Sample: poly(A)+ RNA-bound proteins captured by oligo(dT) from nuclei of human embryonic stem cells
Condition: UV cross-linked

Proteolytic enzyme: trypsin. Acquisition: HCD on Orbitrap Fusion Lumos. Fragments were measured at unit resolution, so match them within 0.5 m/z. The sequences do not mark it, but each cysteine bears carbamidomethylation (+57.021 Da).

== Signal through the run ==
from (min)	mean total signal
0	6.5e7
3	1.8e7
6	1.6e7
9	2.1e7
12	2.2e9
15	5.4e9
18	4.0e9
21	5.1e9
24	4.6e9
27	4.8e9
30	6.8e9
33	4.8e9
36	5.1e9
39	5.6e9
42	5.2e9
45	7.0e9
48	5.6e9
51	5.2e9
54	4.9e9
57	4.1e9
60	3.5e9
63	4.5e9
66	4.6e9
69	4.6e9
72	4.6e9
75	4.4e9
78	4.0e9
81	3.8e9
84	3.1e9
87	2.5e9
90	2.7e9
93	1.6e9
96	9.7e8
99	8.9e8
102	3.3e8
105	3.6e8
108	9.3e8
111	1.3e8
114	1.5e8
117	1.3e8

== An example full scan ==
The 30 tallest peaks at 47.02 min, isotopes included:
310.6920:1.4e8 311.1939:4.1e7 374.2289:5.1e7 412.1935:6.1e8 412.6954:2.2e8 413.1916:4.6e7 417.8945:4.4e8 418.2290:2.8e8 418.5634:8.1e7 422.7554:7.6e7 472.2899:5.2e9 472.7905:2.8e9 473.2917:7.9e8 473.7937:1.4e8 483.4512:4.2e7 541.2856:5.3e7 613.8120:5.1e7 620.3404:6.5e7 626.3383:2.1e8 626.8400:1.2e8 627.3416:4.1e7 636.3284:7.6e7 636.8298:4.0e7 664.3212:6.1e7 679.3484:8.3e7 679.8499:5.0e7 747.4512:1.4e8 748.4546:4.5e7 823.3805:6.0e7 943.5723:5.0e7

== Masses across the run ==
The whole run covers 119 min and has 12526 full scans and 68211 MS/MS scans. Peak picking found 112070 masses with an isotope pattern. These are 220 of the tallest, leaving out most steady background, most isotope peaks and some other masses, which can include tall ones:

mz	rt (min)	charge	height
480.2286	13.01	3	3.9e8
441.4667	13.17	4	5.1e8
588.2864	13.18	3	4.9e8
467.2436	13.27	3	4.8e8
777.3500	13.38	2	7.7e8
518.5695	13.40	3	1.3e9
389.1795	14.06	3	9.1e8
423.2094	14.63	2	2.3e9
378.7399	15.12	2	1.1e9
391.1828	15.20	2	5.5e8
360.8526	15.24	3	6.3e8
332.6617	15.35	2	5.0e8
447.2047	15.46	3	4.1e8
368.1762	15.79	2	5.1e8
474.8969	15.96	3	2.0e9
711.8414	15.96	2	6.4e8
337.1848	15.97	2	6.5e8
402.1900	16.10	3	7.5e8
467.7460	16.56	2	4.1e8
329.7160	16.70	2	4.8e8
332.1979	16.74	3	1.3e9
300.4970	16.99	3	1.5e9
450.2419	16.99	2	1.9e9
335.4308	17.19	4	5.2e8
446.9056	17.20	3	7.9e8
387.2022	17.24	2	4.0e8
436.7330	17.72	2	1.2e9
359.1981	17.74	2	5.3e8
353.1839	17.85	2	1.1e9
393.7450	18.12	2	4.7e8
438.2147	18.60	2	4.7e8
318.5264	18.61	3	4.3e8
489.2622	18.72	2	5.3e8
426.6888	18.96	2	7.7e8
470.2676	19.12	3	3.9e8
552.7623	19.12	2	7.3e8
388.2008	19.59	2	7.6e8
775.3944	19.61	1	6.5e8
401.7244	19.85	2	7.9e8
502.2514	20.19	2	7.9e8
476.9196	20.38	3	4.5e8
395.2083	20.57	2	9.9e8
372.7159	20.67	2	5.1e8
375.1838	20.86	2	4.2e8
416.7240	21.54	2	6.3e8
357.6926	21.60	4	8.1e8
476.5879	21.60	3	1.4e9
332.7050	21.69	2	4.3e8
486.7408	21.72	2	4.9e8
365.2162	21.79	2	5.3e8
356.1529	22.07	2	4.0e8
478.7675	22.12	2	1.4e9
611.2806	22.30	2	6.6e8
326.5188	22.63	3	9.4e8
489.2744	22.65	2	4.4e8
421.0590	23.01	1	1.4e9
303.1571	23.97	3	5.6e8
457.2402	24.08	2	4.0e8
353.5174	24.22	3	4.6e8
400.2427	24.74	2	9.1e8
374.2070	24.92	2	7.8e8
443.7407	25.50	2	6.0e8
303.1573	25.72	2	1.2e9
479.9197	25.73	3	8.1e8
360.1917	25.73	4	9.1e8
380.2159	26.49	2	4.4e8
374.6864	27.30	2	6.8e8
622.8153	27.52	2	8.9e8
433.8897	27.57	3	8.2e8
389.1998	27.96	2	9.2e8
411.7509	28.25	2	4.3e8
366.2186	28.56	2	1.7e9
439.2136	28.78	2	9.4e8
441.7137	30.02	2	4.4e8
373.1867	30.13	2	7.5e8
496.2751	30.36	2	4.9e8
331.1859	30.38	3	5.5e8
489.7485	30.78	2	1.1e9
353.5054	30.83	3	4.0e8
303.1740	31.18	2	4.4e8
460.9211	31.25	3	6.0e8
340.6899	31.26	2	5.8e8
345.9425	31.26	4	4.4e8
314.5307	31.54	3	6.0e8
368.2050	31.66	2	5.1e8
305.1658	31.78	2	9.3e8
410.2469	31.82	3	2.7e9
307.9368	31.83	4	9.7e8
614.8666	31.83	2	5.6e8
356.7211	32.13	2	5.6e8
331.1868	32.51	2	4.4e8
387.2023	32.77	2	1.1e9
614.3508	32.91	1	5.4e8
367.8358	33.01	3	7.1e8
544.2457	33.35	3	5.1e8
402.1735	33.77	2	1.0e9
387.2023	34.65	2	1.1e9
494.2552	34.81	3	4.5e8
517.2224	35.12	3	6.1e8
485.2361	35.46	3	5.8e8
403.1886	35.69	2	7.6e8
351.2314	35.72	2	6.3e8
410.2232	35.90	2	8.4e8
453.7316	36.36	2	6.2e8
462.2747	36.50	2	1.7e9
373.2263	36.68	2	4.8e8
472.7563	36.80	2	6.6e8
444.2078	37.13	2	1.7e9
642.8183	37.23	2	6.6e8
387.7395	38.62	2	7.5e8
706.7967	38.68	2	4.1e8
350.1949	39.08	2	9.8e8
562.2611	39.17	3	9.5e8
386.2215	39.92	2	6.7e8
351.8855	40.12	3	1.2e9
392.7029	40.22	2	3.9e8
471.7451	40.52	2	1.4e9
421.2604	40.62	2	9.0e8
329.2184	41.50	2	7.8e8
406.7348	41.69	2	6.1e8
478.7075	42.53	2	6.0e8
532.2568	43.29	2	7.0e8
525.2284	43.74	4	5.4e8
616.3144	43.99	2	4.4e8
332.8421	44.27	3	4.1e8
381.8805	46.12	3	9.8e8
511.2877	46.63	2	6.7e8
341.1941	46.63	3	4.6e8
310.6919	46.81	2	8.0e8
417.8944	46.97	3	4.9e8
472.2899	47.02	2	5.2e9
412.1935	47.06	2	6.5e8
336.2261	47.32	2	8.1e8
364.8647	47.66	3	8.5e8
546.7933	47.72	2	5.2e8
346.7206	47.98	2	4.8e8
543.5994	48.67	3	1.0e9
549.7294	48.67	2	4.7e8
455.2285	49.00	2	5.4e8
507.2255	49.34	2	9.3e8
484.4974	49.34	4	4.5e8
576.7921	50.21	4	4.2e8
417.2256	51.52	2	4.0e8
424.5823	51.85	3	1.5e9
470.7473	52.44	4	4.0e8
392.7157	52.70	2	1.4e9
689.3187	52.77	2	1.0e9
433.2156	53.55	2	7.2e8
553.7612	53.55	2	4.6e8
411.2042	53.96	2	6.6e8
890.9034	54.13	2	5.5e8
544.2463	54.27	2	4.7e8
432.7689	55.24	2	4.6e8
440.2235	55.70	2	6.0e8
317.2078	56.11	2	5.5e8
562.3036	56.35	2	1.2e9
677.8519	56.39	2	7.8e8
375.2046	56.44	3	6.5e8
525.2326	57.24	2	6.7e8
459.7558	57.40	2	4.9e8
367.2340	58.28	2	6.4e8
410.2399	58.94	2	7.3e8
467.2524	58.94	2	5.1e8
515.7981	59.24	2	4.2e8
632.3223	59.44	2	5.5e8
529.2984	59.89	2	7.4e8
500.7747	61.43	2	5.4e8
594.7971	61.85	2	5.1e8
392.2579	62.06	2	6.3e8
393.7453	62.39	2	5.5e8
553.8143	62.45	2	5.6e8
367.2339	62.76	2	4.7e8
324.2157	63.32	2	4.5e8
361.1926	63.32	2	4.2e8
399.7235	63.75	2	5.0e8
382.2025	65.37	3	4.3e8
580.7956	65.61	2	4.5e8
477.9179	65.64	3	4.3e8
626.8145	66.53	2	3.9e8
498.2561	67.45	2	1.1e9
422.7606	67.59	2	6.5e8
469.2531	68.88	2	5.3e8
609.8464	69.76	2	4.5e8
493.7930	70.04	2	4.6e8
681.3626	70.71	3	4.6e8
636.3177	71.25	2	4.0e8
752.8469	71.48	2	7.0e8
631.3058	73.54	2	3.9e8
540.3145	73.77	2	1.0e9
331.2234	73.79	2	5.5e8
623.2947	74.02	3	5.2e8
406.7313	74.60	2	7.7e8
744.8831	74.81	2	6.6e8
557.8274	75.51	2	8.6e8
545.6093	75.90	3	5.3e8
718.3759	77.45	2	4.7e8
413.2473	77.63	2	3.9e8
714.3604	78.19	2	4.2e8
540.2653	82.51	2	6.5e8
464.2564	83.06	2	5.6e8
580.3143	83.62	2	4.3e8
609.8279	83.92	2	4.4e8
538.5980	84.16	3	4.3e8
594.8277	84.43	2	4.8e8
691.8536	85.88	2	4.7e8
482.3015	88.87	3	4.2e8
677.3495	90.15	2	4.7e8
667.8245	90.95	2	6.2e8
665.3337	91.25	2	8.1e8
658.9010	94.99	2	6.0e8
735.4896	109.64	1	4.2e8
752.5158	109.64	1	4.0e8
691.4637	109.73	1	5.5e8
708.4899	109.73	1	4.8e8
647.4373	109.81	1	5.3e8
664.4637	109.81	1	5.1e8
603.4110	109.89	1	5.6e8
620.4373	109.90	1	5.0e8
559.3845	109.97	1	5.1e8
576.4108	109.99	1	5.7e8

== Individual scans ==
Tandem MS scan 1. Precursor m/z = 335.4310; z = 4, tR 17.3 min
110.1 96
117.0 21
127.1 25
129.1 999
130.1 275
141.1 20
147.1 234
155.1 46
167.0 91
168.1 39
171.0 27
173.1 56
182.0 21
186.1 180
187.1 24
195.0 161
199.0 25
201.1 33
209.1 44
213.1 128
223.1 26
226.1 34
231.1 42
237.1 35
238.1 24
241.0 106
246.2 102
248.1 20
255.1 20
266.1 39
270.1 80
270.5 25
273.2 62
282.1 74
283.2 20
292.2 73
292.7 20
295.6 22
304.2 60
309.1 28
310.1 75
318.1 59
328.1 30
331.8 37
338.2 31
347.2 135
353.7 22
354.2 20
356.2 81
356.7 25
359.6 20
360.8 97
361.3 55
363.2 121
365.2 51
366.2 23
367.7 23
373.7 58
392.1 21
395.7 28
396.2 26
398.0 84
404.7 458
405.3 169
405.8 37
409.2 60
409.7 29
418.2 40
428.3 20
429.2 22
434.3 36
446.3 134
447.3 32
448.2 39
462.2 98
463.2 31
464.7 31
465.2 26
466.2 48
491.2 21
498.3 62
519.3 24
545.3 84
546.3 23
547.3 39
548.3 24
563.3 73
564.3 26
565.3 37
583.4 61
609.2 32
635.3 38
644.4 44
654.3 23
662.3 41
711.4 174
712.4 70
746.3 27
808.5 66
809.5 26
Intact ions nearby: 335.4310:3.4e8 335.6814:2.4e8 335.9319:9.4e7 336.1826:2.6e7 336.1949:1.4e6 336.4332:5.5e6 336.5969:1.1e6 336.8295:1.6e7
Fragment matches: 147.1 -> y1 | 246.2 -> y2 | 347.2 -> y3 | 446.3 -> y4 | 583.4 -> y5 | 654.3 -> y6 | 711.4 -> y7 | 356.2 -> y7++ | 808.5 -> y8 | 404.7 -> y8++ | 270.1 -> y8+++ | 360.8 -> y11+++ | 129.1 -> y1-H2O | 428.3 -> y4-H2O | 241.0 -> b2-H2O | 231.1 -> a2 | 318.1 -> a3 | 110.1 -> imm(H) | 712.4 -> y7 M+1 | 809.5 -> y8 M+1
ID: EESGKPGAHVTVK (0.99)

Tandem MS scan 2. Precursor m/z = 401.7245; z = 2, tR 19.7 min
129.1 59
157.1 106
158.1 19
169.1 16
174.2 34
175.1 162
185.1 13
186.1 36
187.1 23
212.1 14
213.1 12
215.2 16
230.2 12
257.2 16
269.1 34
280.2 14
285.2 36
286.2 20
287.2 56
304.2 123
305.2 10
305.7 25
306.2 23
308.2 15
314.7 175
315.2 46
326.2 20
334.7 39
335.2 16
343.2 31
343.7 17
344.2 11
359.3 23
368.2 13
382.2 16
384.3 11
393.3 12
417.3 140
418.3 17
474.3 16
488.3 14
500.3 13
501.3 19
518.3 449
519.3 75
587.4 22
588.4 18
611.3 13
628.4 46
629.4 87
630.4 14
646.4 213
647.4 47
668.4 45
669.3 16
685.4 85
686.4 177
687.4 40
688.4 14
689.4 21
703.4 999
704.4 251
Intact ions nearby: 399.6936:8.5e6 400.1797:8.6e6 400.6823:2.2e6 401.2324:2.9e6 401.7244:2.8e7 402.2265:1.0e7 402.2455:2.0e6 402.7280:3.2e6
Fragment matches: 175.1 -> y1 | 304.2 -> y2 | 417.3 -> y3 | 518.3 -> y4 | 646.4 -> y5 | 703.4 -> y6 | 157.1 -> b2 | 285.2 -> b3 | 287.2 -> y2-NH3 | 629.4 -> y5-NH3 | 314.7 -> y5-H2O++ | 685.4 -> y6-H2O | 686.4 -> y6-NH3 | 129.1 -> a2 | 418.3 -> y3 M+1 | 519.3 -> y4 M+1 | 630.4 -> y5-NH3 M+1 | 647.4 -> y5 M+1 | 687.4 -> y6-NH3 M+1 | 704.4 -> y6 M+1
ID: VGQTIER (0.99)

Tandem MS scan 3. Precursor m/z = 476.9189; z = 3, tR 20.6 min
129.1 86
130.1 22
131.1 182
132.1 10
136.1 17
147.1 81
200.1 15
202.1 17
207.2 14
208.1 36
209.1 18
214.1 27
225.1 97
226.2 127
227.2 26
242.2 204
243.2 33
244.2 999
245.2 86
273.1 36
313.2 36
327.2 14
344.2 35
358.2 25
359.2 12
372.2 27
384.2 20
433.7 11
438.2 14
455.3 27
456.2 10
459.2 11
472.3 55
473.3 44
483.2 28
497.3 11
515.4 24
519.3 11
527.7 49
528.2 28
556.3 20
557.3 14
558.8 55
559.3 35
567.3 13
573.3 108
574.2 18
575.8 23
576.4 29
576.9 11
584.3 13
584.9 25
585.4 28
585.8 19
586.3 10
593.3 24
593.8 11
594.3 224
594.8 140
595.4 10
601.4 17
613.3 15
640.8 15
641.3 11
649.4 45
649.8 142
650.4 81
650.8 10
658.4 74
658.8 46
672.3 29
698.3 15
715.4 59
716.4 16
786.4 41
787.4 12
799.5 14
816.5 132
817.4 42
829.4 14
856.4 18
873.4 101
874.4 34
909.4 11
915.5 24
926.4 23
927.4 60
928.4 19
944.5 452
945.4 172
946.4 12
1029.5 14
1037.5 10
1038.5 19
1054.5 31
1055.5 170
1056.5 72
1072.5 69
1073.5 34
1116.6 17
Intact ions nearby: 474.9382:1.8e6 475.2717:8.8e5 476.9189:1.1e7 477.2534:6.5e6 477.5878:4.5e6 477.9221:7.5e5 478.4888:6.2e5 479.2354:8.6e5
Fragment matches: 147.1 -> y1 | 244.2 -> y2 | 715.4 -> y6 | 816.5 -> y7 | 915.5 -> y8 | 515.4 -> y9++ | 558.8 -> y10++ | 594.3 -> y11++ | 658.4 -> y12++ | 242.2 -> b2 | 313.2 -> b3 | 593.3 -> b11++ | 129.1 -> y1-H2O | 226.2 -> y2-H2O | 455.3 -> y4-H2O | 225.1 -> b2-NH3 | 214.1 -> a2 | 456.2 -> y4-H2O M+1 | 716.4 -> y6 M+1 | 817.4 -> y7 M+1
ID: LQASNVTNKNDPK (0.99)

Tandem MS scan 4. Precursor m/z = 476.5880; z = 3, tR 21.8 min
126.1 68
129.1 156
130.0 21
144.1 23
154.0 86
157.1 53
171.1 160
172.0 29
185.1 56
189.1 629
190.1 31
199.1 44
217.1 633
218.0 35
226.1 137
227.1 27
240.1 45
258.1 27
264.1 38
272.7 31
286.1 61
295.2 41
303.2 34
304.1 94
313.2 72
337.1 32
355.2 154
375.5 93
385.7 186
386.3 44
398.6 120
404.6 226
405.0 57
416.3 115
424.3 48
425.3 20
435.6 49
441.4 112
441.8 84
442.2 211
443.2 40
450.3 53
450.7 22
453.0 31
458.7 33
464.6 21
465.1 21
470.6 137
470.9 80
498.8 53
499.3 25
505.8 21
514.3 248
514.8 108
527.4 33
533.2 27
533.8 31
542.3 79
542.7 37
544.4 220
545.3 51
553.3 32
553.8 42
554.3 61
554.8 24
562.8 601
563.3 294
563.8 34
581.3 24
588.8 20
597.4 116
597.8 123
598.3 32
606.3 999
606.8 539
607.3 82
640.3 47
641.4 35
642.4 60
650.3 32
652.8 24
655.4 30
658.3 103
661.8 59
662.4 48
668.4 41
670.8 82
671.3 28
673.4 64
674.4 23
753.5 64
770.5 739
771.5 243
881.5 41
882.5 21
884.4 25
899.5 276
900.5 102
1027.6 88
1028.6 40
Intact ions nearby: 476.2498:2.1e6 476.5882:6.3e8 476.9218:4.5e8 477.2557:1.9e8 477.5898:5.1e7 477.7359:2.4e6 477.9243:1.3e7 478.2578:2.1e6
Fragment matches: 303.2 -> y2 | 416.3 -> y3 | 544.4 -> y4 | 673.4 -> y5 | 770.5 -> y6 | 385.7 -> y6++ | 899.5 -> y7 | 450.3 -> y7++ | 1027.6 -> y8 | 514.3 -> y8++ | 562.8 -> y9++ | 606.3 -> y10++ | 404.6 -> y10+++ | 670.8 -> y11++ | 217.1 -> b2 | 304.1 -> b3 | 658.3 -> b6 | 884.4 -> b8 | 129.1 -> y1-H2O | 655.4 -> y5-H2O | 441.4 -> y7-H2O++ | 597.4 -> y10-H2O++ | 199.1 -> b2-H2O | 640.3 -> b6-H2O | 189.1 -> a2 | 470.6 -> precursor-H2O+++ | 545.3 -> y4 M+1 | 674.4 -> y5 M+1 | 771.5 -> y6 M+1 | 900.5 -> y7 M+1 | 1028.6 -> y8 M+1
ID: SESPKEPEQLRK (0.99)

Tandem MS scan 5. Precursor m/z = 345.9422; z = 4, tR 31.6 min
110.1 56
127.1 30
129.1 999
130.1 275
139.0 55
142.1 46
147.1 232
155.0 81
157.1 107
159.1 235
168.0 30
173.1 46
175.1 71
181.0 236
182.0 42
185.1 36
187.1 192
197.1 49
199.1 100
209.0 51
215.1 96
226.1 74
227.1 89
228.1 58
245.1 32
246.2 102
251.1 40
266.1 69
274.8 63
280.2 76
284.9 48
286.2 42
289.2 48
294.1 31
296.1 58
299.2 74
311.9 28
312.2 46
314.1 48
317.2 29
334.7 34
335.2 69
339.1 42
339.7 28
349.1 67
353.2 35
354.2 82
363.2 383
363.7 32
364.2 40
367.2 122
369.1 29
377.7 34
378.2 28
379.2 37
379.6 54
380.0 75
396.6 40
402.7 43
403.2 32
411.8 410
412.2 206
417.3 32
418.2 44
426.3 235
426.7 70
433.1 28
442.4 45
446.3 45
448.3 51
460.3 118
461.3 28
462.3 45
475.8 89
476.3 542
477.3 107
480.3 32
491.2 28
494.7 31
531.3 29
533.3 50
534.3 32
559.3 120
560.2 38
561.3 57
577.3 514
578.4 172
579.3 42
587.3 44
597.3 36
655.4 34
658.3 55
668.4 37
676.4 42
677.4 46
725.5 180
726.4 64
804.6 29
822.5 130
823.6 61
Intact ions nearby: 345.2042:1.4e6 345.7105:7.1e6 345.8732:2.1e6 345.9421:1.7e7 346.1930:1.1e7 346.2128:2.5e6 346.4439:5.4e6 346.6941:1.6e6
Fragment matches: 147.1 -> y1 | 246.2 -> y2 | 460.3 -> y4 | 597.3 -> y5 | 668.4 -> y6 | 725.5 -> y7 | 363.2 -> y7++ | 822.5 -> y8 | 411.8 -> y8++ | 476.3 -> y9++ | 245.1 -> b2 | 559.3 -> b5 | 129.1 -> y1-H2O | 354.2 -> y7-H2O++ | 227.1 -> b2-H2O | 314.1 -> b3-H2O | 110.1 -> imm(H) | 560.2 -> b5 M+1 | 726.4 -> y7 M+1 | 823.6 -> y8 M+1
ID: EDSVKPGAHLTVK (0.99)

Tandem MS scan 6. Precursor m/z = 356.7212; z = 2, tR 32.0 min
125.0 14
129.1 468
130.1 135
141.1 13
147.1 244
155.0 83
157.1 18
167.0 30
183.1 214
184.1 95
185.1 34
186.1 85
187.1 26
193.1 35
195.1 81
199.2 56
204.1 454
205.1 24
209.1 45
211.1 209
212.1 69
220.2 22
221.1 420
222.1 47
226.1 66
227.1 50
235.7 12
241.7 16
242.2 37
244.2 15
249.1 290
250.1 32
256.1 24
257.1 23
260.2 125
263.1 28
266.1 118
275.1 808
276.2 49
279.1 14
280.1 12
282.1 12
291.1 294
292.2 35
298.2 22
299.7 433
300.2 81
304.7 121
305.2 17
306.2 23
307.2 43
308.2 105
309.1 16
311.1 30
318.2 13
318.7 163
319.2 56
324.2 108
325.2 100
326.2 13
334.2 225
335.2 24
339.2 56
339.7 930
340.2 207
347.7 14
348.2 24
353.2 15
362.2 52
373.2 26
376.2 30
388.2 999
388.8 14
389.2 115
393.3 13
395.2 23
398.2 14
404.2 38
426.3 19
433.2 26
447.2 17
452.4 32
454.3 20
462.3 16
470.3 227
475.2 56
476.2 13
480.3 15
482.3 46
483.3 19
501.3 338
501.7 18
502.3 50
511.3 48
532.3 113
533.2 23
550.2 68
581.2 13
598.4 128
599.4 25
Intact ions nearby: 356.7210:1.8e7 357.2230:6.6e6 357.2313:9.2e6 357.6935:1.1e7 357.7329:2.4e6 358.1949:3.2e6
Fragment matches: 147.1 -> y1 | 204.1 -> y2 | 275.1 -> y3 | 388.2 -> y4 | 501.3 -> y5 | 598.4 -> y6 | 299.7 -> y6++ | 325.2 -> b3 | 129.1 -> y1-H2O | 186.1 -> y2-H2O | 195.1 -> b2-NH3 | 307.2 -> b3-H2O | 308.2 -> b3-NH3 | 599.4 -> y6 M+1
ID: NPLIAGK (0.99)

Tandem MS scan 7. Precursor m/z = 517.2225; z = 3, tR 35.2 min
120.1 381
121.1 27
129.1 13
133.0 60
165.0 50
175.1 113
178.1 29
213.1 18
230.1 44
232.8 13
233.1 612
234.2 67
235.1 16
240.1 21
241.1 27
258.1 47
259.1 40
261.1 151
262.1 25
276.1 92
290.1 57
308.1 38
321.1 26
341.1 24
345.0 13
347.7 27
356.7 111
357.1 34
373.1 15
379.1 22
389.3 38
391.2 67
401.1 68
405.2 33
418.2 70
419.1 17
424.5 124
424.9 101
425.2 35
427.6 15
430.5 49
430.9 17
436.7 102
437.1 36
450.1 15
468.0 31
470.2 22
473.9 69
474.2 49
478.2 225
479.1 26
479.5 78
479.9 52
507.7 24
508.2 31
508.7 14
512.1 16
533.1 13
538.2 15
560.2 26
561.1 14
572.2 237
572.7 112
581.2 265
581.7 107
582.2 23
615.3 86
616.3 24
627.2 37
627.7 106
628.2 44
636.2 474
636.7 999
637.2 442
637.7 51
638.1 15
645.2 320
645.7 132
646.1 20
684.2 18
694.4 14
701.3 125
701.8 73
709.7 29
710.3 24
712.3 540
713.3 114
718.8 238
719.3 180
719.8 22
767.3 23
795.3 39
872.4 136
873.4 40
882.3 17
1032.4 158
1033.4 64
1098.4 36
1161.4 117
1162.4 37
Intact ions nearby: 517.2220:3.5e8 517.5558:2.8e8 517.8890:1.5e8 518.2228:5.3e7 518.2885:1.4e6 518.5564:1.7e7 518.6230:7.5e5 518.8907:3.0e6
Fragment matches: 175.1 -> y1 | 290.1 -> y2 | 391.2 -> y3 | 478.2 -> y4 | 615.3 -> y5 | 308.1 -> y5++ | 712.3 -> y6 | 356.7 -> y6++ | 872.4 -> y7 | 436.7 -> y7++ | 1032.4 -> y8 | 1161.4 -> y9 | 581.2 -> y9++ | 645.2 -> y10++ | 718.8 -> y11++ | 261.1 -> b2 | 389.3 -> b3 | 636.2 -> y10-H2O++ | 233.1 -> a2 | 120.1 -> imm(F) | 479.1 -> y4 M+1 | 616.3 -> y5 M+1 | 713.3 -> y6 M+1 | 873.4 -> y7 M+1 | 1033.4 -> y8 M+1 | 1162.4 -> y9 M+1
ID: LFQECCPHSTDR (0.99)

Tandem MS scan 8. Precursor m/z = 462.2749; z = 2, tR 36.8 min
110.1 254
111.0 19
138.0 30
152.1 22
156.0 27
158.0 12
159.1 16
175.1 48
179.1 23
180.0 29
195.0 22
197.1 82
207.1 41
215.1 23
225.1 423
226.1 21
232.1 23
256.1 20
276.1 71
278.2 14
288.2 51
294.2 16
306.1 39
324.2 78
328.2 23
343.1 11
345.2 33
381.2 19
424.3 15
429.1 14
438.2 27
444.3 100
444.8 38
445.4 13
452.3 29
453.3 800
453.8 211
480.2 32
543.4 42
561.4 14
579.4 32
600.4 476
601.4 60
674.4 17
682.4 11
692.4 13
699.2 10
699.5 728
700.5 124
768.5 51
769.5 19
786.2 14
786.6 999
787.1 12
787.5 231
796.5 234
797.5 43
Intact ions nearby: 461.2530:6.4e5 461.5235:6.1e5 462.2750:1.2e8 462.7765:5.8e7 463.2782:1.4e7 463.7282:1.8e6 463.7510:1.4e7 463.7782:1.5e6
Fragment matches: 175.1 -> y1 | 232.1 -> y2 | 345.2 -> y3 | 444.3 -> y4 | 543.4 -> y5 | 600.4 -> y6 | 699.5 -> y7 | 786.6 -> y8 | 225.1 -> b2 | 324.2 -> b3 | 381.2 -> b4 | 480.2 -> b5 | 579.4 -> b6 | 692.4 -> b7 | 215.1 -> y2-NH3 | 328.2 -> y3-NH3 | 768.5 -> y8-H2O | 207.1 -> b2-H2O | 306.1 -> b3-H2O | 197.1 -> a2 | 452.3 -> a5 | 453.3 -> precursor-H2O++ | 601.4 -> y6 M+1 | 700.5 -> y7 M+1
ID: HSVGVVIGR (0.99)

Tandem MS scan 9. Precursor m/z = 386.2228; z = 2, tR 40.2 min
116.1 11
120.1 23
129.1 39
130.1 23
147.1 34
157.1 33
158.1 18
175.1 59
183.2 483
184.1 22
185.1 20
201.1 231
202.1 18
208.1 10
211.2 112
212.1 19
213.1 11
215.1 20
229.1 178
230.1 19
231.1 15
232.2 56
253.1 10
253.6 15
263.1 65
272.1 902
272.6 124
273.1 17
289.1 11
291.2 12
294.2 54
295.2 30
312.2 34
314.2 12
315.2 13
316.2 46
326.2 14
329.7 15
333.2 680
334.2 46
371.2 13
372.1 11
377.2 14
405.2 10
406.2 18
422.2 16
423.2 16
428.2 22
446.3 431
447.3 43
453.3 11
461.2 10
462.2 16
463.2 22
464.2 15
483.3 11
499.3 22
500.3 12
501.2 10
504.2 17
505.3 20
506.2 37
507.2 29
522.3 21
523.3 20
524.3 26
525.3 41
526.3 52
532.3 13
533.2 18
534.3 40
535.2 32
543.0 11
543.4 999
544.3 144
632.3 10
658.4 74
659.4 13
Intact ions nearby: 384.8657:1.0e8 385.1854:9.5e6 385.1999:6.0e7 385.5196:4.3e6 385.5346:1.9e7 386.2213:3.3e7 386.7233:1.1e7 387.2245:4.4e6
Fragment matches: 175.1 -> y1 | 232.2 -> y2 | 333.2 -> y3 | 446.3 -> y4 | 543.4 -> y5 | 272.1 -> y5++ | 658.4 -> y6 | 229.1 -> b2 | 157.1 -> y1-H2O | 316.2 -> y3-NH3 | 428.2 -> y4-H2O | 525.3 -> y5-H2O | 526.3 -> y5-NH3 | 211.2 -> b2-H2O | 522.3 -> b5-H2O | 201.1 -> a2 | 447.3 -> y4 M+1 | 544.3 -> y5 M+1 | 659.4 -> y6 M+1
ID: LDPITGR (0.99)

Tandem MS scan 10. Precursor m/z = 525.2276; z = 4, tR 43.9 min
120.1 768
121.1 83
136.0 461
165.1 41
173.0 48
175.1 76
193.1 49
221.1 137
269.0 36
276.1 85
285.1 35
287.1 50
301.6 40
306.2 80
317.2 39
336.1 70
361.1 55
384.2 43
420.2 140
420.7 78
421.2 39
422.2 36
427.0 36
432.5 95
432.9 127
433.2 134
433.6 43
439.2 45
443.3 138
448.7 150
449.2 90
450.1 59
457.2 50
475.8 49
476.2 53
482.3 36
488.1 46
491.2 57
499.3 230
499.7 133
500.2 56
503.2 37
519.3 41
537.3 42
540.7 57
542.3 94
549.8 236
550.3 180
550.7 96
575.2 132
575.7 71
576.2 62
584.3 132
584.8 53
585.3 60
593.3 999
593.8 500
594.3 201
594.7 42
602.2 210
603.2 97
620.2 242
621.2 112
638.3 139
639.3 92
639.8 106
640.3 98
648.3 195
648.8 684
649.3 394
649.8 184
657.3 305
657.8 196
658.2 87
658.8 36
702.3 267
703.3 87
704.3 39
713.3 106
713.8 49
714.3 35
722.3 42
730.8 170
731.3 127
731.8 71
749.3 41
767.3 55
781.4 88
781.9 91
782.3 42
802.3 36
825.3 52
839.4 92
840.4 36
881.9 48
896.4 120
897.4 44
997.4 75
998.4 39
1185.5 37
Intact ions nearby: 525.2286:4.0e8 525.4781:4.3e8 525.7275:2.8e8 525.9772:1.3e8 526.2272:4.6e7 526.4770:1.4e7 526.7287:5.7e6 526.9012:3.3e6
Fragment matches: 175.1 -> y1 | 306.2 -> y2 | 443.3 -> y3 | 542.3 -> y4 | 702.3 -> y5 | 839.4 -> y6 | 420.2 -> y6++ | 896.4 -> y7 | 997.4 -> y8 | 499.3 -> y8++ | 549.8 -> y9++ | 593.3 -> y10++ | 657.3 -> y11++ | 730.8 -> y12++ | 781.4 -> y13++ | 881.9 -> y16++ | 221.1 -> b2 | 336.1 -> b3 | 537.3 -> b6 | 638.3 -> b7 | 457.2 -> b9++ | 602.2 -> b12++ | 584.3 -> y10-H2O++ | 648.3 -> y11-H2O++ | 519.3 -> b6-H2O | 620.2 -> b7-H2O | 767.3 -> b8-H2O | 193.1 -> a2 | 120.1 -> imm(F) | 136.0 -> imm(Y) | 621.2 -> b7-H2O M+1 | 703.3 -> y5 M+1 | 840.4 -> y6 M+1 | 897.4 -> y7 M+1 | 998.4 -> y8 M+1
ID: YGDGGSTFQSTTGHCVHMR (0.99)

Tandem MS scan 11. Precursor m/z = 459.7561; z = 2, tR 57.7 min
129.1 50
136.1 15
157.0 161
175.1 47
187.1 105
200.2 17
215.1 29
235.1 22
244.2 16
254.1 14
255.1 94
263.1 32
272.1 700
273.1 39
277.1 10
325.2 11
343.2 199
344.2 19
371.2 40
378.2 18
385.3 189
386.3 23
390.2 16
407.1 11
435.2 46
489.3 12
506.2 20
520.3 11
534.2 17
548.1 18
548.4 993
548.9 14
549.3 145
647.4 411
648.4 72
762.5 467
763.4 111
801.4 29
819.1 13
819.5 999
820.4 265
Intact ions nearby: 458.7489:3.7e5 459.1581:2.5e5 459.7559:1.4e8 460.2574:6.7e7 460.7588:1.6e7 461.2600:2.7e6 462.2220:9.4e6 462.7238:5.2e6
Fragment matches: 175.1 -> y1 | 385.3 -> y3 | 548.4 -> y4 | 647.4 -> y5 | 762.5 -> y6 | 819.5 -> y7 | 157.0 -> b2 | 371.2 -> b4 | 534.2 -> b5 | 801.4 -> y7-H2O | 129.1 -> a2 | 343.2 -> a4 | 255.1 -> y2-NH3 or b3-NH3 | 272.1 -> y2 or b3 | 136.1 -> imm(Y) | 386.3 -> y3 M+1 | 648.4 -> y5 M+1 | 763.4 -> y6 M+1 | 820.4 -> y7 M+1
ID: VGDVYIPR (0.99)

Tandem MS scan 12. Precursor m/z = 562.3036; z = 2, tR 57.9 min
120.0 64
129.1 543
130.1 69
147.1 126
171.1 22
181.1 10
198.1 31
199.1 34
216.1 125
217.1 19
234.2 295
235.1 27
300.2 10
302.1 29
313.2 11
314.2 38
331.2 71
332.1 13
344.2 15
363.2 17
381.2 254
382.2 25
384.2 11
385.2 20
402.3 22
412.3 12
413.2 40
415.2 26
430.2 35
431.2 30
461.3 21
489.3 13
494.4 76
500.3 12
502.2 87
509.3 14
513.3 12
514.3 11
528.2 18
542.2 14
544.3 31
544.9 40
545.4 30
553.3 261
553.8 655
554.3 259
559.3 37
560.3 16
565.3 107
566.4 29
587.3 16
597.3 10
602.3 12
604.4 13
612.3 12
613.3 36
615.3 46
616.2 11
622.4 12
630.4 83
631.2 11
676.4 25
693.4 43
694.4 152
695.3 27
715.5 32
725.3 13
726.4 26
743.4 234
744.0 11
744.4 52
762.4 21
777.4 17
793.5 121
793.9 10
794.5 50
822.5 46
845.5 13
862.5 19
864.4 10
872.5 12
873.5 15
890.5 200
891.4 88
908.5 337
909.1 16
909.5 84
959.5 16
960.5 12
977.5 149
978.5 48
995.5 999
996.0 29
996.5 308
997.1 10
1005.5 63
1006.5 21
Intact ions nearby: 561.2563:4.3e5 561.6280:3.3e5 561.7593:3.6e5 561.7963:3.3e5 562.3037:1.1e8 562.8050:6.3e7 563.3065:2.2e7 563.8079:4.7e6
Fragment matches: 147.1 -> y1 | 234.2 -> y2 | 381.2 -> y3 | 494.4 -> y4 | 565.3 -> y5 | 694.4 -> y6 | 793.5 -> y7 | 908.5 -> y8 | 995.5 -> y9 | 216.1 -> b2 | 331.2 -> b3 | 430.2 -> b4 | 559.3 -> b5 | 630.4 -> b6 | 743.4 -> b7 | 890.5 -> b8 | 977.5 -> b9 | 129.1 -> y1-H2O | 676.4 -> y6-H2O | 198.1 -> b2-H2O | 199.1 -> b2-NH3 | 314.2 -> b3-NH3 | 413.2 -> b4-NH3 | 613.3 -> b6-NH3 | 726.4 -> b7-NH3 | 402.3 -> a4 | 553.3 -> precursor-H2O++ | 120.0 -> imm(F) | 382.2 -> y3 M+1 | 560.3 -> b5 M+1 | 566.4 -> y5 M+1 | 631.2 -> b6 M+1 | 695.3 -> y6 M+1
ID: KSDVEAIFSK (0.99)

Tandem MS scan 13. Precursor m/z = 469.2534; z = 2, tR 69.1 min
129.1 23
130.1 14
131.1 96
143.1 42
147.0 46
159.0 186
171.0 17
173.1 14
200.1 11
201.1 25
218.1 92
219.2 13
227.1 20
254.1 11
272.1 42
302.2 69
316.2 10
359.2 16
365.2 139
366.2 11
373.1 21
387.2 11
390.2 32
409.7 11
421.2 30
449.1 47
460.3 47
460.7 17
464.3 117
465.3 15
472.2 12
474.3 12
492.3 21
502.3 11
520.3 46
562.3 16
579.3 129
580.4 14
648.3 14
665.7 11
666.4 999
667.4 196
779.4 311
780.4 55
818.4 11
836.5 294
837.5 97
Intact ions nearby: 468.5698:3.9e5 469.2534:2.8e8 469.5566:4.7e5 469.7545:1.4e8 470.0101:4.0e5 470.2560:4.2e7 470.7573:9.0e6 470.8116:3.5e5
Fragment matches: 147.0 -> y1 | 218.1 -> y2 | 365.2 -> y3 | 464.3 -> y4 | 579.3 -> y5 | 666.4 -> y6 | 779.4 -> y7 | 390.2 -> y7++ | 836.5 -> y8 | 159.0 -> b2 | 272.1 -> b3 | 359.2 -> b4 | 129.1 -> y1-H2O | 201.1 -> y2-NH3 | 131.1 -> a2 | 460.3 -> precursor-H2O++ | 366.2 -> y3 M+1 | 465.3 -> y4 M+1 | 580.4 -> y5 M+1 | 667.4 -> y6 M+1 | 780.4 -> y7 M+1 | 837.5 -> y8 M+1
ID: TGISDVFAK (0.99)

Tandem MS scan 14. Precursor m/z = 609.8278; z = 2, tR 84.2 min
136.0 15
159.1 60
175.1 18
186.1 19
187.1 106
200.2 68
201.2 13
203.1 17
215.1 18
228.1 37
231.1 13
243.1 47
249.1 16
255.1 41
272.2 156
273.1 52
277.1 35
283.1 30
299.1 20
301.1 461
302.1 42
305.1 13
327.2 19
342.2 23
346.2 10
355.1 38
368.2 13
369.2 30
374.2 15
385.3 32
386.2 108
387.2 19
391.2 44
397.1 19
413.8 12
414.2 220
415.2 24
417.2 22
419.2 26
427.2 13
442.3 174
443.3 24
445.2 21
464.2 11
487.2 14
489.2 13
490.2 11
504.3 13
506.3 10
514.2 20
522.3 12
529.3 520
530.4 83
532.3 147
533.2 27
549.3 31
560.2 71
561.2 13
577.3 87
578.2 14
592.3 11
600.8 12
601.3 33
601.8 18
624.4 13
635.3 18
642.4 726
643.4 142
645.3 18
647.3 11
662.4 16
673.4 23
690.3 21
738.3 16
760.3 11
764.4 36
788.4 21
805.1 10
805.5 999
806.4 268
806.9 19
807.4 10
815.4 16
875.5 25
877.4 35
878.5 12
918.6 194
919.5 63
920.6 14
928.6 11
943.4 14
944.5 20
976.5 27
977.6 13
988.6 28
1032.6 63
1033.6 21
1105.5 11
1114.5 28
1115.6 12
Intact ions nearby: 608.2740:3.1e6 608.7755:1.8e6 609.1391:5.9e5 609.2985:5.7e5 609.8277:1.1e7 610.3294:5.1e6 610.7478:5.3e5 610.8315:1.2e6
Fragment matches: 272.2 -> y2 | 385.3 -> y3 | 442.3 -> y4 | 529.3 -> y5 | 642.4 -> y6 | 805.5 -> y7 | 918.6 -> y8 | 1032.6 -> y9 | 187.1 -> b2 | 301.1 -> b3 | 414.2 -> b4 | 577.3 -> b5 | 690.3 -> b6 | 255.1 -> y2-NH3 | 788.4 -> y7-NH3 | 283.1 -> b3-H2O | 560.2 -> b5-NH3 | 673.4 -> b6-NH3 | 159.1 -> a2 | 386.2 -> a4 | 549.3 -> a5 | 415.2 -> b4 M+1 | 443.3 -> y4 M+1 | 530.4 -> y5 M+1 | 561.2 -> b5-NH3 M+1 | 578.2 -> b5 M+1 | 643.4 -> y6 M+1 | 806.4 -> y7 M+1 | 1033.6 -> y9 M+1
ID: DANLYISGLPR (0.99)

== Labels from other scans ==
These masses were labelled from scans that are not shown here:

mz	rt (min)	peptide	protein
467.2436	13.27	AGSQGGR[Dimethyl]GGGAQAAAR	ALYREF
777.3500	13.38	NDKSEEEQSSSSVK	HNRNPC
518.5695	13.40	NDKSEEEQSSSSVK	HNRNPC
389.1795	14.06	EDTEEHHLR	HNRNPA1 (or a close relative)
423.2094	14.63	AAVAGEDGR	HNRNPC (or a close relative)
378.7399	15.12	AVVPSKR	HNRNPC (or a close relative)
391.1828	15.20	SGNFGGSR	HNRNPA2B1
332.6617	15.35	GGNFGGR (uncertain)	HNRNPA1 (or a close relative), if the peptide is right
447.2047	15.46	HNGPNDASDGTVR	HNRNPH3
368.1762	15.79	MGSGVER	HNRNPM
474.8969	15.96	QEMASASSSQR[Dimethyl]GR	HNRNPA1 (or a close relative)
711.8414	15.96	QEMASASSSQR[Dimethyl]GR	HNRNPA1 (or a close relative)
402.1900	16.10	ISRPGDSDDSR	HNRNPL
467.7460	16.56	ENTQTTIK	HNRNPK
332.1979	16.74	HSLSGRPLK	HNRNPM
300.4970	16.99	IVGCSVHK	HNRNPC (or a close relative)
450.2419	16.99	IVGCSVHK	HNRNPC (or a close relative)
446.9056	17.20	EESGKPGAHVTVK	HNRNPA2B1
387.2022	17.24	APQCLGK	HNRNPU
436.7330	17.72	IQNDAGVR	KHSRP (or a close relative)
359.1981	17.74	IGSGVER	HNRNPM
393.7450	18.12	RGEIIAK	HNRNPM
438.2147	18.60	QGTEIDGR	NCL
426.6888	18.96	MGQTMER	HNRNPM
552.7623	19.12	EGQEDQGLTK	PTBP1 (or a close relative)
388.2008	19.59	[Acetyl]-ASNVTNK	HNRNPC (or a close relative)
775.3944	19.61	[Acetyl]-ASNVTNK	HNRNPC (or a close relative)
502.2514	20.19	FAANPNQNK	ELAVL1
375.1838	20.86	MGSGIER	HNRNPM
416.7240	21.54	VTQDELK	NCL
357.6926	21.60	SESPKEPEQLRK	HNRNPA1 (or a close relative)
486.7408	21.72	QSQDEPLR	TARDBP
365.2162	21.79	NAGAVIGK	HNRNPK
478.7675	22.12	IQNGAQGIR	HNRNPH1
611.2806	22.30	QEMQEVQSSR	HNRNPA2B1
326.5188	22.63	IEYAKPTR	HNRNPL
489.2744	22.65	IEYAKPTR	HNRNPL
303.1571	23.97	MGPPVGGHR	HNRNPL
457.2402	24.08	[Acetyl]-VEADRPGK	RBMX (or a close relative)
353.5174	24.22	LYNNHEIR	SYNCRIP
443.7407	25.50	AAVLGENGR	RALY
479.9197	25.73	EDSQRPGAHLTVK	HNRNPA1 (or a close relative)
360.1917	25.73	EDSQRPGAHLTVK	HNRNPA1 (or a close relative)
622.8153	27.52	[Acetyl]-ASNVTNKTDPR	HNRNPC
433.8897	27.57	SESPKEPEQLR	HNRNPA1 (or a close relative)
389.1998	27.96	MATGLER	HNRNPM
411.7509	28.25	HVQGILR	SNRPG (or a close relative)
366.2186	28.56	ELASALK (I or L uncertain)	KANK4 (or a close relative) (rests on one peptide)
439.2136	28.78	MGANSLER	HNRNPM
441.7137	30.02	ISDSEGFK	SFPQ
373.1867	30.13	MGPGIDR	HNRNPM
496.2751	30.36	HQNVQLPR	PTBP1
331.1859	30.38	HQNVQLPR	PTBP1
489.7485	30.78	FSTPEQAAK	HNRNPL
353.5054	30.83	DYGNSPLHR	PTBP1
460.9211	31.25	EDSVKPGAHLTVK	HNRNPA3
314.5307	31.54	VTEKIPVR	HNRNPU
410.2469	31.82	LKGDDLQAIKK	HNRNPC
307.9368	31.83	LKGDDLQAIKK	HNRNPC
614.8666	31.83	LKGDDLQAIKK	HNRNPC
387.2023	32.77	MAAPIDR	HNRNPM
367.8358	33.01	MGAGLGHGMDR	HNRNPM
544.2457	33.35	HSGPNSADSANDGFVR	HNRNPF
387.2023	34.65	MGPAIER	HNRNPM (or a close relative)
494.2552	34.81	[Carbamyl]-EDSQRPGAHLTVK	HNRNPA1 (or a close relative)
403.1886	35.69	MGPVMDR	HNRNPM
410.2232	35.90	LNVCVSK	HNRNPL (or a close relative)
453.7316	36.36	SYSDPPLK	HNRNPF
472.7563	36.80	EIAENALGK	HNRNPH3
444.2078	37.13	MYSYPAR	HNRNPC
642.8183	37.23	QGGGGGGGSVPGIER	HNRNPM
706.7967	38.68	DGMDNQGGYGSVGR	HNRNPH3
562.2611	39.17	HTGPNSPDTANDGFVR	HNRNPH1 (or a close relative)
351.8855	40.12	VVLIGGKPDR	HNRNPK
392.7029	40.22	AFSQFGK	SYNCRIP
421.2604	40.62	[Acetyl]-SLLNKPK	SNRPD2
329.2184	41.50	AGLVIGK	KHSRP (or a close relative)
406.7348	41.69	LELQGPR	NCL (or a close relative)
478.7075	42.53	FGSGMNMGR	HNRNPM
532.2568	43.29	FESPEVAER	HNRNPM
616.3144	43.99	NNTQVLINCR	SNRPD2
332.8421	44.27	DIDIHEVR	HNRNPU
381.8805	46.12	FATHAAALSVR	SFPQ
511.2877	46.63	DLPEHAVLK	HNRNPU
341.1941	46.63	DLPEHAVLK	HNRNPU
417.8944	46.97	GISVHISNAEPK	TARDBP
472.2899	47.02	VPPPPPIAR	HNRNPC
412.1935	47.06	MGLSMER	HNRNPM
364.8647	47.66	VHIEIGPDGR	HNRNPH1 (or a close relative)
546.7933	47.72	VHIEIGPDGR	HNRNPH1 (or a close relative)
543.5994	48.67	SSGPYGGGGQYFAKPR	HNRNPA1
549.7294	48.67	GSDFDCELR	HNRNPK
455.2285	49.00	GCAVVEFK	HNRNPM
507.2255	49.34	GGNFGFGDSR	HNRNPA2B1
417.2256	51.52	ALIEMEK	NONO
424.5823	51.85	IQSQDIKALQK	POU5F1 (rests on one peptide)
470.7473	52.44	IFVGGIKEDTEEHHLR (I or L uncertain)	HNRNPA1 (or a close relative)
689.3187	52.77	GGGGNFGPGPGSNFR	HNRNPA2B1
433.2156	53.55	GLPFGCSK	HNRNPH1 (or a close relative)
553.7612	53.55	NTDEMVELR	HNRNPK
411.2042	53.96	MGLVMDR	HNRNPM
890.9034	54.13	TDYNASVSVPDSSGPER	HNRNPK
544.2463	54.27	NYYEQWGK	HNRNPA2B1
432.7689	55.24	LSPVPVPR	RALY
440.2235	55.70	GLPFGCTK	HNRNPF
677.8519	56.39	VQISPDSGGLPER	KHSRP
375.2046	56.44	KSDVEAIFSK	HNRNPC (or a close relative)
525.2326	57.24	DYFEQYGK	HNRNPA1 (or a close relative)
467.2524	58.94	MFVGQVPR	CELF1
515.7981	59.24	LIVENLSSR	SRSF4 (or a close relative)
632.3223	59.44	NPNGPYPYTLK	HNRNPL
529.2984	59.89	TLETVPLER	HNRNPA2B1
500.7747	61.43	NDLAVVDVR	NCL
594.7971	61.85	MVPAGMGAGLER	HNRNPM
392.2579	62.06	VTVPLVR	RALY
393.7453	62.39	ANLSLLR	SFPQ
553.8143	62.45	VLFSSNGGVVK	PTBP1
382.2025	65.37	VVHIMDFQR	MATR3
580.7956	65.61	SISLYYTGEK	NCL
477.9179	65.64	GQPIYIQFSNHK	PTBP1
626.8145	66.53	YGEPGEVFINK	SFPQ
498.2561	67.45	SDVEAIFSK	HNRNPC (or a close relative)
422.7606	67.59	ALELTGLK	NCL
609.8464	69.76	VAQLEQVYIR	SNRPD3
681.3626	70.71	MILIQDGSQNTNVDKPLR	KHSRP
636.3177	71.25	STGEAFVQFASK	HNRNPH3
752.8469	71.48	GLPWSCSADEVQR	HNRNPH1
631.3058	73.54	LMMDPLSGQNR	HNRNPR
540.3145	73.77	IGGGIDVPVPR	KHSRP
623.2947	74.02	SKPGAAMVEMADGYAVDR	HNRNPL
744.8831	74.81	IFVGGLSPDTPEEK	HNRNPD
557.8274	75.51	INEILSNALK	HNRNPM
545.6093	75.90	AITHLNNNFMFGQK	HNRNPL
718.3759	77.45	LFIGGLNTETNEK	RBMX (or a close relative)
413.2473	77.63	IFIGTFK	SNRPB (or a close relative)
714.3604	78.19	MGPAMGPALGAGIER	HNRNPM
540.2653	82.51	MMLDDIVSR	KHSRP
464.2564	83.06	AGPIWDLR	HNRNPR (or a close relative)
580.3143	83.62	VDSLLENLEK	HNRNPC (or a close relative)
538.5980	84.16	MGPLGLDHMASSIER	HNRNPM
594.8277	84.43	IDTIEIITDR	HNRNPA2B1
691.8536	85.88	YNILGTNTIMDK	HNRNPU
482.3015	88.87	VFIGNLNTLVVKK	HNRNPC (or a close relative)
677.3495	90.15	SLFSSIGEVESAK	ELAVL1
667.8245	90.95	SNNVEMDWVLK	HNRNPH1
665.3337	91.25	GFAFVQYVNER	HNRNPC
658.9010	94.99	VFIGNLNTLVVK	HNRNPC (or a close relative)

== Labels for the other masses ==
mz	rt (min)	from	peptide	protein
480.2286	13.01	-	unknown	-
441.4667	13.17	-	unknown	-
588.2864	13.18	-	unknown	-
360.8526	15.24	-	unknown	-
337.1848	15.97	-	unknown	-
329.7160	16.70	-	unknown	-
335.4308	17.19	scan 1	EESGKPGAHVTVK	HNRNPA2B1
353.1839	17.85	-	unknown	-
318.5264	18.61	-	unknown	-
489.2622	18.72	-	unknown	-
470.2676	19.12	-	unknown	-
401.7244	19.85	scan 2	VGQTIER	HNRNPM
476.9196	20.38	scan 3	LQASNVTNKNDPK	RALY
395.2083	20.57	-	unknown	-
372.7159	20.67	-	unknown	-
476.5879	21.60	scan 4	SESPKEPEQLRK	HNRNPA1 (or a close relative)
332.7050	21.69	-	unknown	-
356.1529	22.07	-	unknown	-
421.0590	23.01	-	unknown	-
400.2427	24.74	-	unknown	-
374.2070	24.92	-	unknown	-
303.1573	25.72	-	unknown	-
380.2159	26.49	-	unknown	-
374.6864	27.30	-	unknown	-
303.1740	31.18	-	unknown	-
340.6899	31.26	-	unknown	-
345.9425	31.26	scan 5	EDSVKPGAHLTVK	HNRNPA3
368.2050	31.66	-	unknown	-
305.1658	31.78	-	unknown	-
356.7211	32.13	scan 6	NPLIAGK	SNRPD2
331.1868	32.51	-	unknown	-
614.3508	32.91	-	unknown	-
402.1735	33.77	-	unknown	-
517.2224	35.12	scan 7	LFQECCPHSTDR	HNRNPK
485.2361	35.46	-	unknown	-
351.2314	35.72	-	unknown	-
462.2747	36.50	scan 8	HSVGVVIGR	KHSRP
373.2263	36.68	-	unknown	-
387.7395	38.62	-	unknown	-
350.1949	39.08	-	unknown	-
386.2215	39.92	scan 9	LDPITGR	HNRNPD
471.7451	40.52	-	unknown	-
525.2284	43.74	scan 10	YGDGGSTFQSTTGHCVHMR	HNRNPH1
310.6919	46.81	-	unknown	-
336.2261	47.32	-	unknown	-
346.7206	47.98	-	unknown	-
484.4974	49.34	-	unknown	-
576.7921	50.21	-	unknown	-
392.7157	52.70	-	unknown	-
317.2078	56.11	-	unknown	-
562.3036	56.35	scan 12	KSDVEAIFSK	HNRNPC (or a close relative)
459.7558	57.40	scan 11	VGDVYIPR	SRSF2 (or a close relative)
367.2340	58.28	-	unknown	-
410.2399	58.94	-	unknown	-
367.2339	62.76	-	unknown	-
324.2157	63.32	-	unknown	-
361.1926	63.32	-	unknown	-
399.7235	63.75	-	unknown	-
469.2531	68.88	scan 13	TGISDVFAK	NCL
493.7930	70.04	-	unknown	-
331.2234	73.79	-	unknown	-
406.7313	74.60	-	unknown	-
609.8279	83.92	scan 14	DANLYISGLPR	ELAVL1
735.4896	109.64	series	likely a PEG-type polymer or detergent, in a series 44.026 Da apart in neutral mass	-
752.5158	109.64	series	likely a PEG-type polymer or detergent, in a series 44.026 Da apart in neutral mass	-
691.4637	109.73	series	likely a PEG-type polymer or detergent, in a series 44.026 Da apart in neutral mass	-
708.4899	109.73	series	likely a PEG-type polymer or detergent, in a series 44.026 Da apart in neutral mass	-
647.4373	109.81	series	likely a PEG-type polymer or detergent, in a series 44.026 Da apart in neutral mass	-
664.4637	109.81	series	likely a PEG-type polymer or detergent, in a series 44.026 Da apart in neutral mass	-
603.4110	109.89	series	likely a PEG-type polymer or detergent, in a series 44.026 Da apart in neutral mass	-
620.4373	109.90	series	likely a PEG-type polymer or detergent, in a series 44.026 Da apart in neutral mass	-
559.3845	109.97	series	likely a PEG-type polymer or detergent, in a series 44.026 Da apart in neutral mass	-
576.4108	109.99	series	likely a PEG-type polymer or detergent, in a series 44.026 Da apart in neutral mass	-

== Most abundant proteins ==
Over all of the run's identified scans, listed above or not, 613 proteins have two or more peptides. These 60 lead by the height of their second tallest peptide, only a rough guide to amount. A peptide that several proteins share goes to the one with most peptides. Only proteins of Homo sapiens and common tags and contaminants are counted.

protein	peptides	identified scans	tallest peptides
Heterogeneous nuclear ribonucleoproteins C1/C2 (HNRNPC, P07910)	64	1101	5.2e9 2.7e9 2.3e9
Far upstream element-binding protein 2 (KHSRP, Q92945)	81	643	1.7e9 1.2e9 1.0e9
Heterogeneous nuclear ribonucleoprotein M (HNRNPM, P52272)	104	930	1.3e9 1.1e9 1.1e9
Heterogeneous nuclear ribonucleoprotein A1 (HNRNPA1, P09651)	78	853	1.4e9 1.0e9 9.1e8
Splicing factor, proline- and glutamine-rich (SFPQ, P23246)	67	373	1.1e9 9.8e8 5.5e8
Heterogeneous nuclear ribonucleoprotein H (HNRNPH1, P31943)	62	818	1.4e9 9.5e8 8.5e8
Heterogeneous nuclear ribonucleoprotein L (HNRNPL, P14866)	63	679	1.1e9 9.4e8 8.4e8
Heterogeneous nuclear ribonucleoproteins A2/B1 (HNRNPA2B1, P22626)	60	530	1.0e9 9.3e8 7.9e8
Nucleolin (NCL, P19338)	72	411	7.9e8 7.5e8 6.5e8
ELAV-like protein 1 (ELAVL1, Q15717)	35	281	7.9e8 6.9e8 4.8e8
Heterogeneous nuclear ribonucleoprotein D0 (HNRNPD, Q14103)	46	274	6.7e8 6.6e8 6.5e8
Heterogeneous nuclear ribonucleoprotein K (HNRNPK, P61978)	53	421	1.2e9 6.2e8 6.1e8
Polypyrimidine tract-binding protein 1 (PTBP1, P26599)	60	543	7.3e8 6.1e8 5.6e8
Heterogeneous nuclear ribonucleoprotein U (HNRNPU, Q00839)	105	549	6.7e8 6.0e8 5.9e8
Heterogeneous nuclear ribonucleoprotein F (HNRNPF, P52597)	36	445	6.2e8 6.0e8 5.1e8
Heterogeneous nuclear ribonucleoprotein A3 (HNRNPA3, P51991)	51	307	6.1e8 6.0e8 3.1e8
RNA-binding protein Raly (RALY, Q9UKM9)	37	123	6.3e8 6.0e8 4.6e8
Small nuclear ribonucleoprotein Sm D2 (SNRPD2, P62316)	16	81	9.0e8 5.6e8 4.4e8
TAR DNA-binding protein 43 (TARDBP, Q13148)	26	137	4.9e8 4.9e8 2.2e8
Heterogeneous nuclear ribonucleoprotein R (HNRNPR, O43390)	62	354	5.6e8 4.7e8 4.0e8
Heterogeneous nuclear ribonucleoprotein H3 (HNRNPH3, P31942)	30	233	6.6e8 4.1e8 4.1e8
RNA-binding motif protein, X chromosome (RBMX, P38159)	50	179	4.7e8 4.0e8 2.4e8
Matrin-3 (MATR3, P43243)	76	337	4.3e8 3.9e8 3.2e8
Heterogeneous nuclear ribonucleoprotein Q (SYNCRIP, O60506)	40	200	4.6e8 3.9e8 1.9e8
Non-POU domain-containing octamer-binding protein (NONO, Q15233)	63	345	4.0e8 3.8e8 3.7e8
CUGBP Elav-like family member 1 (CELF1, Q92879)	36	195	5.1e8 3.7e8 3.5e8
Small nuclear ribonucleoprotein-associated proteins B and B' (SNRPB, P14678)	18	73	3.9e8 3.6e8 3.0e8
Protein lin-28 homolog A (LIN28A, Q9H9Z2)	22	152	3.6e8 3.5e8 2.9e8
Far upstream element-binding protein 3 (FUBP3, Q96I24)	51	255	3.5e8 3.4e8 3.2e8
Small ribosomal subunit protein uS5 (RPS2, P15880)	19	71	3.2e8 3.2e8 2.8e8
Serine/arginine-rich splicing factor 2 (SRSF2, Q01130)	15	47	4.9e8 2.9e8 2.0e8
Poly(rC)-binding protein 1 (PCBP1, Q15365)	21	96	3.3e8 2.8e8 2.5e8
THO complex subunit 4 (ALYREF, Q86V81)	18	70	4.8e8 2.7e8 2.5e8
Serine/arginine-rich splicing factor 3 (SRSF3, P84103)	14	53	3.2e8 2.6e8 2.1e8
Interleukin enhancer-binding factor 3 (ILF3, Q12906)	70	246	3.4e8 2.5e8 2.3e8
RNA-binding protein FUS (FUS, P35637)	29	174	2.7e8 2.2e8 2.0e8
Probable ATP-dependent RNA helicase DDX5 (DDX5, P17844)	61	156	2.3e8 2.0e8 1.8e8
Probable ATP-dependent RNA helicase DDX17 (DDX17, Q92841)	46	123	1.9e8 1.9e8 1.3e8
Heterogeneous nuclear ribonucleoprotein A/B (HNRNPAB, Q99729)	29	111	3.0e8 1.9e8 1.5e8
KH domain-containing, RNA-binding, signal transduction-associated protein 1 (KHDRBS1, Q07666)	24	65	2.1e8 1.9e8 6.6e7
Small nuclear ribonucleoprotein G (SNRPG, P62308)	7	38	4.3e8 1.9e8 1.7e8
Serine/arginine-rich splicing factor 1 (SRSF1, Q07955)	28	95	2.1e8 1.8e8 1.2e8
Heterogeneous nuclear ribonucleoprotein A0 (HNRNPA0, Q13151)	29	123	2.3e8 1.7e8 1.6e8
Serine/arginine-rich splicing factor 6 (SRSF6, Q13247)	12	30	1.8e8 1.7e8 9.6e7
Large ribosomal subunit protein uL2 (RPL8, P62917)	24	47	2.6e8 1.6e8 1.2e8
Myelin expression factor 2 (MYEF2, Q9P2K5)	51	163	1.9e8 1.5e8 1.4e8
RNA-binding protein 14 (RBM14, Q96PK6)	42	136	1.9e8 1.5e8 1.3e8
Serine/arginine-rich splicing factor 7 (SRSF7, Q16629)	19	57	1.8e8 1.5e8 1.4e8
Heterogeneous nuclear ribonucleoprotein H2 (HNRNPH2, P55795)	16	155	2.5e8 1.4e8 1.3e8
Small nuclear ribonucleoprotein Sm D1 (SNRPD1, P62314)	5	84	3.3e8 1.4e8 7.1e7
Small nuclear ribonucleoprotein F (SNRPF, P62306)	5	29	2.1e8 1.4e8 2.9e7
ATP-dependent RNA helicase A (DHX9, Q08211)	84	220	1.5e8 1.3e8 1.1e8
Far upstream element-binding protein 1 (FUBP1, Q96AE4)	40	128	1.4e8 1.3e8 9.9e7
Polypyrimidine tract-binding protein 2 (PTBP2, Q9UKA9)	32	114	1.6e8 1.3e8 1.2e8
Poly(rC)-binding protein 2 (PCBP2, Q15366)	15	73	1.5e8 1.3e8 5.7e7
Nucleolysin TIAR (TIAL1, Q01085)	25	66	2.4e8 1.3e8 1.3e8
Serine/arginine-rich splicing factor 4 (SRSF4, Q08170)	27	56	4.2e8 1.3e8 9.8e7
Cytotoxic granule associated RNA binding protein TIA1 (TIA1, P31483)	17	65	3.4e8 1.2e8 9.2e7
Trypsin (P00761, Sus scrofa), a common contaminant	8	20	2.2e8 1.2e8 6.2e7
Polyadenylate-binding protein 1 (PABPC1, P11940)	53	144	1.2e8 1.1e8 1.0e8